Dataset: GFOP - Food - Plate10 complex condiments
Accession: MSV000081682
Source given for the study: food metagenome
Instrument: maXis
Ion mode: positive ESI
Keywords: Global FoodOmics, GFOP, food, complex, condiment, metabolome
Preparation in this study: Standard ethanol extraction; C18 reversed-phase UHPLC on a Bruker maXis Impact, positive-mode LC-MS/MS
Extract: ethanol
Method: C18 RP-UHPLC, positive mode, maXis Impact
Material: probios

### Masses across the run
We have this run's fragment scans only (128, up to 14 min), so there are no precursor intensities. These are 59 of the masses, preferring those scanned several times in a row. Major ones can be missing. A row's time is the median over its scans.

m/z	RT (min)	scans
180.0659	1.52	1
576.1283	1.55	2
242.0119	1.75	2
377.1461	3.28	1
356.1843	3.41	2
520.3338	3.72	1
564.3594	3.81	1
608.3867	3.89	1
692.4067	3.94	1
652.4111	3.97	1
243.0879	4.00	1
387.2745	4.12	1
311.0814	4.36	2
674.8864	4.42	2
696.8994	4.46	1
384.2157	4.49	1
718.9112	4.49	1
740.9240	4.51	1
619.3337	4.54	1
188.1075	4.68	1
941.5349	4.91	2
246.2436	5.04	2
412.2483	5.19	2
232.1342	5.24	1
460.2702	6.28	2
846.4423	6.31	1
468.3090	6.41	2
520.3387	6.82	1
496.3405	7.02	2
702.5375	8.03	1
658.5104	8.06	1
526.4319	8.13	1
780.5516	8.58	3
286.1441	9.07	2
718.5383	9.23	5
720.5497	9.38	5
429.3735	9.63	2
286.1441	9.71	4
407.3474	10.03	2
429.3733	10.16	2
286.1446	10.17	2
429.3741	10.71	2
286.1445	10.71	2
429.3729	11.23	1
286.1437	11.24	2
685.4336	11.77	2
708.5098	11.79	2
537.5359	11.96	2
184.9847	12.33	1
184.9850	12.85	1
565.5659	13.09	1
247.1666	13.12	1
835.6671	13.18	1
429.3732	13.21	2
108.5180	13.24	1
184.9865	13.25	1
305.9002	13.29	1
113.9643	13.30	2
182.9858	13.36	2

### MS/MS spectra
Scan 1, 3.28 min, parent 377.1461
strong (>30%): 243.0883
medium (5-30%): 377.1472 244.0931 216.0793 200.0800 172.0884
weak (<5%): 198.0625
Best structure, with high confidence: Riboflavin, Cc1cc2nc3c(=O)[nH]c(=O)nc-3n(CC(O)C(O)C(O)CO)c2cc1C (C17H20N4O6, [M+H]+). Likely class: Pteridines and derivatives.
Possible structures for C17H20N4O6 [M+H]+ (probability): Riboflavin, Cc1cc2nc3c(=O)[nH]c(=O)nc-3n(CC(O)C(O)C(O)CO)c2cc1C, p=0.95; not listed, p=0.05
Peak assignments: 172.0884 C10H10N3+; 216.0793 C13H12O3+•; 243.0883 C12H11N4O2+; 377.1472 precursor

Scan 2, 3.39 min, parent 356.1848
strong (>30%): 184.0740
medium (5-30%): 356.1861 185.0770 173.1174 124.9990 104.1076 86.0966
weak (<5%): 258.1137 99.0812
Likely the lipid LPC 6:0 (C14H30NO7P, [M+H]+).
Peak assignments: 86.0966 C5H12N+; 104.1076 C5H14NO+; 173.1174 C9H17O3+; 184.0740 C5H15NO4P+; 356.1861 precursor

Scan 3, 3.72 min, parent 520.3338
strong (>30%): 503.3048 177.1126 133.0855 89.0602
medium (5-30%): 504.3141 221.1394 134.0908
Likely undecaethylene glycol, OCCOCCOCCOCCOCCOCCOCCOCCOCCOCCOCCO (C22H46O12, [M+NH4]+). This scan alone may not settle the call.
Possible structures for C22H46O12 [M+NH4]+ (probability): undecaethylene glycol, OCCOCCOCCOCCOCCOCCOCCOCCOCCOCCOCCO, p=0.79; CCOC(O)COCCOCCOCCOCCOCCOCCOCCOCCOCCO, p=0.06; not listed, p=0.15
Peak assignments: 89.0602 C4H9O2+; 133.0855 C6H13O3+; 177.1126 C8H17O4+; 221.1394 C10H21O5+

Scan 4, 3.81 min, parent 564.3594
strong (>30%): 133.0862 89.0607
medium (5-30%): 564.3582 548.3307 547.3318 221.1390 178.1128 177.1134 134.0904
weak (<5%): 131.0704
C24H50O13, [M+NH4]+: dodecaethylene glycol or an isomer (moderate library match). OCCOCCOCCOCCOCCOCCOCCOCCOCCOCCOCCOCCO.
Peak assignments: 89.0607 C4H9O2+; 131.0704 C6H11O3+; 133.0862 C6H13O3+; 177.1134 C8H17O4+; 221.1390 C10H21O5+; 547.3318 C24H51O13+; 564.3582 precursor

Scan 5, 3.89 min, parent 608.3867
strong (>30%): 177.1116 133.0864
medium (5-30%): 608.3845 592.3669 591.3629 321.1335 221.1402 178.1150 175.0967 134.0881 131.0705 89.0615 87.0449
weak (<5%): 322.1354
Likely HO-PEG13-OH, OCCOCCOCCOCCOCCOCCOCCOCCOCCOCCOCCOCCOCCO (C26H54O14, [M+NH4]+). Likely class: Organooxygen compounds.
Possible structures for C26H54O14 [M+NH4]+ (probability): HO-PEG13-OH, OCCOCCOCCOCCOCCOCCOCCOCCOCCOCCOCCOCCOCCO, p=0.84; not listed, p=0.16
Peak assignments: 87.0449 C4H7O2+; 131.0705 C6H11O3+; 133.0864 C6H13O3+; 175.0967 C8H15O4+; 321.1335 C17H21O6+; 591.3629 C26H55O14+; 608.3845 precursor

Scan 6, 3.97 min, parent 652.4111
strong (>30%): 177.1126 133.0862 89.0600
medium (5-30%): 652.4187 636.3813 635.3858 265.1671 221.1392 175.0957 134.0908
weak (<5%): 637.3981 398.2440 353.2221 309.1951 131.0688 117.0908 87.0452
Formula C28H58O15, ion [M+NH4]+. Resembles HO-PEG14-OH (OCCOCCOCCOCCOCCOCCOCCOCCOCCOCCOCCOCCOCCOCCO) but not peak for peak; possibly an isomer.
Peak assignments: 87.0452 C4H7O2+; 89.0600 C4H9O2+; 117.0908 C6H13O2+; 133.0862 C6H13O3+; 177.1126 C8H17O4+; 221.1392 C10H21O5+; 265.1671 C15H23NO3+•; 635.3858 C28H59O15+; 652.4187 precursor

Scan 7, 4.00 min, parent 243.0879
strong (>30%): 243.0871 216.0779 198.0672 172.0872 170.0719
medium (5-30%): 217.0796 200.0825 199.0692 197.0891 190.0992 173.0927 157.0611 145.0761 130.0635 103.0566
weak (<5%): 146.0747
Level 2: lumichrome | C12H10N4O2 | [M+H]+ | Cc1cc2nc3[nH]c(=O)[nH]c(=O)c3nc2cc1C. Belongs to Organoheterocyclic compounds / Pteridines and derivatives.
Peak assignments: 145.0761 C9H9N2+; 170.0719 C10H8N3+; 172.0872 C10H10N3+; 198.0672 C11H8N3O+; 200.0825 C11H10N3O+; 216.0779 C11H10N3O2+; 243.0871 precursor

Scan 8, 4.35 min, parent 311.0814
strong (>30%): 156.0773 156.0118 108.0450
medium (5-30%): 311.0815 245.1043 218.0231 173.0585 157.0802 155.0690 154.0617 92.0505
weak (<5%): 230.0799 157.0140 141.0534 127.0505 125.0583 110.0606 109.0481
Likely Sulfadimethoxine, COc1cc(NS(=O)(=O)c2ccc(N)cc2)nc(OC)n1 (C12H14N4O4S, [M+H]+). Likely class: Benzene and substituted derivatives.
Possible structures for C12H14N4O4S [M+H]+ (probability): Sulfadimethoxine, COc1cc(NS(=O)(=O)c2ccc(N)cc2)nc(OC)n1, p=0.79; sulphamoprine, COc1cc(OC)nc(NS(=O)(=O)c2ccc(N)cc2)n1, p=0.09; Sulfadoxine, COc1ncnc(NS(=O)(=O)c2ccc(N)cc2)c1OC, p=0.05; not listed, p=0.07
Peak assignments: 92.0505 C6H6N+; 108.0450 C6H6NO+; 127.0505 C5H7N2O2+; 154.0617 C6H8N3O2+; 156.0118 C6H6NO2S+; 156.0773 C6H10N3O2+; 218.0231 C6H8N3O4S+; 245.1043 C12H13N4O2+; 311.0815 precursor

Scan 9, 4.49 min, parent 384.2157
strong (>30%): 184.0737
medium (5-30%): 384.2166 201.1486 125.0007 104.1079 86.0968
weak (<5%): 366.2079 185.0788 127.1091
A weak lead: LPC 8:0, C16H34NO7P, [M+H]+.
Peak assignments: 86.0968 C5H12N+; 104.1079 C5H14NO+; 125.0007 C2H6O4P+; 184.0737 C5H15NO4P+; 201.1486 C11H21O3+; 384.2166 precursor

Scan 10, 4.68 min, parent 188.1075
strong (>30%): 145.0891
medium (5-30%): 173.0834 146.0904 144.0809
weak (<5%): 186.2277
C12H14NO+; most likely C12H13NO as [M+H]+. No structure assigned.
Peak assignments: 144.0809 C10H10N+; 145.0891 C10H11N+•; 173.0834 C11H11NO+•

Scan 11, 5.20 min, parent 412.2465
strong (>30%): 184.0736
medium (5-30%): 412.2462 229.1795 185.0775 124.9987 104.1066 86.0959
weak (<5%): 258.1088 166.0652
lysophosphatidylcholine; LPC 10:0; C18H38NO7P; [M+H]+.
Peak assignments: 86.0959 C5H12N+; 104.1066 C5H14NO+; 184.0736 C5H15NO4P+; 229.1795 C13H25O3+; 412.2462 precursor

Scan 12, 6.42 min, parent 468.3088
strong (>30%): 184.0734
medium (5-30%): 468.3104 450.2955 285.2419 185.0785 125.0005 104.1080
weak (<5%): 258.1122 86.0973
Fragments are those of a lysophosphatidylcholine. Mass fits LPC 14:0, C22H46NO7P, as [M+H]+. Branching and the place of the chain on the backbone are not determined.
Peak assignments: 104.1080 C5H14NO+; 125.0005 C2H6O4P+; 184.0734 C5H15NO4P+; 468.3104 precursor

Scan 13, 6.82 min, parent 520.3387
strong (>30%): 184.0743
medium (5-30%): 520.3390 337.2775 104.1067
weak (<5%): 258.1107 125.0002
[M+H]+ of LPC 18:2, C26H50NO7P (rule-based lipid annotation).
Peak assignments: 104.1067 C5H14NO+; 125.0002 C2H6O4P+; 184.0743 C5H15NO4P+; 258.1107 C8H21NO6P+; 520.3390 precursor

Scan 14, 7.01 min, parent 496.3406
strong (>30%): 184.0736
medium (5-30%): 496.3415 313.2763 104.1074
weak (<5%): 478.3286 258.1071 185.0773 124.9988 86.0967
Level 3: LPC 16:0 | C24H50NO7P | [M+H]+.
Peak assignments: 104.1074 C5H14NO+; 184.0736 C5H15NO4P+; 496.3415 precursor

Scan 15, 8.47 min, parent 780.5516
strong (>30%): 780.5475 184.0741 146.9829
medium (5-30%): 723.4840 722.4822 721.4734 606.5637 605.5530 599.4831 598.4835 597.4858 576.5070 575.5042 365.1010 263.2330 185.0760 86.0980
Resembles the [M+Na]+ spectrum of PC 36:1 (m/z 810.5983); the precursor differs by -C2H6. Likely C42H80NO8P, observed as [M+Na]+. The formula is firmer than the structure.
Peak assignments: 146.9829 C2H5NaO4P+; 605.5530 C39H73O4+; 780.5475 precursor

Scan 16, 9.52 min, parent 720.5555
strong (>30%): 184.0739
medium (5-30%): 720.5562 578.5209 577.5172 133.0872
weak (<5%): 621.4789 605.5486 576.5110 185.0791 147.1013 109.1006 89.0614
phosphatidylcholine; PC 31:0; C39H78NO8P; [M+H]+.
Peak assignments: 184.0739 C5H15NO4P+; 720.5562 precursor

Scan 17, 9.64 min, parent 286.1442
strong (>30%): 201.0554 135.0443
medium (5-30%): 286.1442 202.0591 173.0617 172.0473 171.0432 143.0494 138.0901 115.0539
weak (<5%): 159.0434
Putatively Piperine (C17H19NO3, [M+H]+): O1COc2ccc(C=CC=CC(=O)N3CCCCC3)cc21. (Alkaloids and derivatives).
Peak assignments: 115.0539 C9H7+; 135.0443 C8H7O2+; 143.0494 C10H7O+; 201.0554 C12H9O3+; 286.1442 precursor

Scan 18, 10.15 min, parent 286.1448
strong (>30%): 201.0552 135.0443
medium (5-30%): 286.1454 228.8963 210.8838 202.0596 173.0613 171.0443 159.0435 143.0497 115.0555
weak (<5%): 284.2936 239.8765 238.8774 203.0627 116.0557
C17H19NO3, seen as [M+H]+. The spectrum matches Piperine, O=C(C=CC=Cc1ccc2c(c1)OCO2)N1CCCCC1 (MSI level 2).
Peak assignments: 115.0555 C9H7+; 135.0443 C8H7O2+; 143.0497 C10H7O+; 171.0443 C11H7O2+; 201.0552 C12H9O3+; 286.1454 precursor

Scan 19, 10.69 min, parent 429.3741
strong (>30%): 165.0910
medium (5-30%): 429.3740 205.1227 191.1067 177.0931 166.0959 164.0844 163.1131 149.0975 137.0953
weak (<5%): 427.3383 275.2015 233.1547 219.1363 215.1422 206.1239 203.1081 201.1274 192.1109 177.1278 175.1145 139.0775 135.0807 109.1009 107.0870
C29H49O2+; most likely C29H48O2 as [M+H]+. No structure assigned. Likely class: Prenol lipids.
Peak assignments: 149.0975 C10H13O+; 163.1131 C11H15O+; 164.0844 C10H12O2+•; 165.0910 C10H13O2+; 191.1067 C12H15O2+; 205.1227 C13H17O2+; 233.1547 C15H21O2+; 429.3740 precursor

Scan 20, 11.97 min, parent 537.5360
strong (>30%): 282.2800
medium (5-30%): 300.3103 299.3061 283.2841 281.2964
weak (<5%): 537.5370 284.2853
Tentatively N-[2-(hexadecanoylamino)ethyl]hexadecanamide, CCCCCCCCCCCCCCCC(=O)NCCNC(=O)CCCCCCCCCCCCCCC or a related isomer (C34H68N2O2, [M+H]+). Likely class: Fatty Acyls.
Peak assignments: 281.2964 C18H37N2+; 282.2800 C18H36NO+; 299.3061 C18H39N2O+; 537.5370 precursor

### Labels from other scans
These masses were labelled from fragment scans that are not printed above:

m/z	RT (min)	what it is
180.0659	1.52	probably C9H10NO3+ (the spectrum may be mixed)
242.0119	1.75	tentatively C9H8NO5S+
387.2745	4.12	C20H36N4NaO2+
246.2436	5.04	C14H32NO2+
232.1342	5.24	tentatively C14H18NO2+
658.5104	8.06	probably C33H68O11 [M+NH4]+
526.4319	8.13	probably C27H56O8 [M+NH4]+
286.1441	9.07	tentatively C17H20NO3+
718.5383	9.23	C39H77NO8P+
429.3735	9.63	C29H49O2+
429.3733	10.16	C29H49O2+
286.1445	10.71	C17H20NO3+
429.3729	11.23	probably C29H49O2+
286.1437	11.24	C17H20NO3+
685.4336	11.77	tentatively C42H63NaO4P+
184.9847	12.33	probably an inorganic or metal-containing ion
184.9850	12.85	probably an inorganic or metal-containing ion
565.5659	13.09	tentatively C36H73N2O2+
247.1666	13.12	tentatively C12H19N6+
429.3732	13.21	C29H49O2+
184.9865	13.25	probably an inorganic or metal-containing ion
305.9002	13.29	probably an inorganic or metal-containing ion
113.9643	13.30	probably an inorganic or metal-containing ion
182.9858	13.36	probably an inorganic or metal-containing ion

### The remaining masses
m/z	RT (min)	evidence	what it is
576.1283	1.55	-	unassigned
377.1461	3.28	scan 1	Riboflavin, C17H20N4O6 [M+H]+
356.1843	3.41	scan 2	likely LPC 6:0, C14H30NO7P [M+H]+
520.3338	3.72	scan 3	likely undecaethylene glycol, C22H46O12 [M+NH4]+, usually a lab contaminant
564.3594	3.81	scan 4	tentatively dodecaethylene glycol or an isomer, C24H50O13 [M+NH4]+, usually a lab contaminant
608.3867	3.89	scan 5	likely HO-PEG13-OH, C26H54O14 [M+NH4]+, usually a lab contaminant
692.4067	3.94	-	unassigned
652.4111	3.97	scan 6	tentatively HO-PEG14-OH or an isomer, C28H58O15 [M+NH4]+, usually a lab contaminant
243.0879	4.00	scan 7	putatively lumichrome, C12H10N4O2 [M+H]+
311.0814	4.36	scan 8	likely Sulfadimethoxine, C12H14N4O4S [M+H]+, often an added standard
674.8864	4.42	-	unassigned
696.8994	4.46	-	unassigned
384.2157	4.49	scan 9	tentatively LPC 8:0, C16H34NO7P [M+H]+
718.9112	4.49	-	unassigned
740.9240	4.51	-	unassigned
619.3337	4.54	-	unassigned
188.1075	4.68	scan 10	probably C12H13NO [M+H]+
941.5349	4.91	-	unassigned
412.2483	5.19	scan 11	LPC 10:0, C18H38NO7P [M+H]+
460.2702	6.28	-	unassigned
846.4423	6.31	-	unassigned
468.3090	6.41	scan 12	LPC 14:0, C22H46NO7P [M+H]+
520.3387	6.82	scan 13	LPC 18:2, C26H50NO7P [M+H]+
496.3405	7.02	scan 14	LPC 16:0, C24H50NO7P [M+H]+
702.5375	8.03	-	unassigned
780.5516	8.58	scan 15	probably C42H80NO8P [M+Na]+
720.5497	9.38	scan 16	PC 31:0, C39H78NO8P [M+H]+
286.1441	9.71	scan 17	putatively Piperine, C17H19NO3 [M+H]+
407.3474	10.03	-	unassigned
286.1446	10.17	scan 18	putatively Piperine, C17H19NO3 [M+H]+
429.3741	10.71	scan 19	probably C29H48O2 [M+H]+
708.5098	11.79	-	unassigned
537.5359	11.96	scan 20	tentatively N-[2-(hexadecanoylamino)ethyl]hexadecanamide or an isomer, C34H68N2O2 [M+H]+, usually a lab contaminant
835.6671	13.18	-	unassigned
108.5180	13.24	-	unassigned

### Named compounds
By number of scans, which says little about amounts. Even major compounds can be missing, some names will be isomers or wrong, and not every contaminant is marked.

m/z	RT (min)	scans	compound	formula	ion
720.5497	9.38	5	PC 31:0	C39H78NO8P	[M+H]+
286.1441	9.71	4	putatively Piperine	C17H19NO3	[M+H]+
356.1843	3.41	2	likely LPC 6:0	C14H30NO7P	[M+H]+
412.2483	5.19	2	LPC 10:0	C18H38NO7P	[M+H]+
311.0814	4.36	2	likely Sulfadimethoxine, often an added standard	C12H14N4O4S	[M+H]+
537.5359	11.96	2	tentatively N-[2-(hexadecanoylamino)ethyl]hexadecanamide or an isomer, usually a lab contaminant	C34H68N2O2	[M+H]+
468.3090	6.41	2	LPC 14:0	C22H46NO7P	[M+H]+
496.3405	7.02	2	LPC 16:0	C24H50NO7P	[M+H]+
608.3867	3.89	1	likely HO-PEG13-OH, usually a lab contaminant	C26H54O14	[M+NH4]+
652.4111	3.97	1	tentatively HO-PEG14-OH or an isomer, usually a lab contaminant	C28H58O15	[M+NH4]+
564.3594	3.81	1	tentatively dodecaethylene glycol or an isomer, usually a lab contaminant	C24H50O13	[M+NH4]+
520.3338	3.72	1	likely undecaethylene glycol, usually a lab contaminant	C22H46O12	[M+NH4]+
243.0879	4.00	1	putatively lumichrome	C12H10N4O2	[M+H]+
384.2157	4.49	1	tentatively LPC 8:0	C16H34NO7P	[M+H]+
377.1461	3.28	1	Riboflavin	C17H20N4O6	[M+H]+
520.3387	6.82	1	LPC 18:2	C26H50NO7P	[M+H]+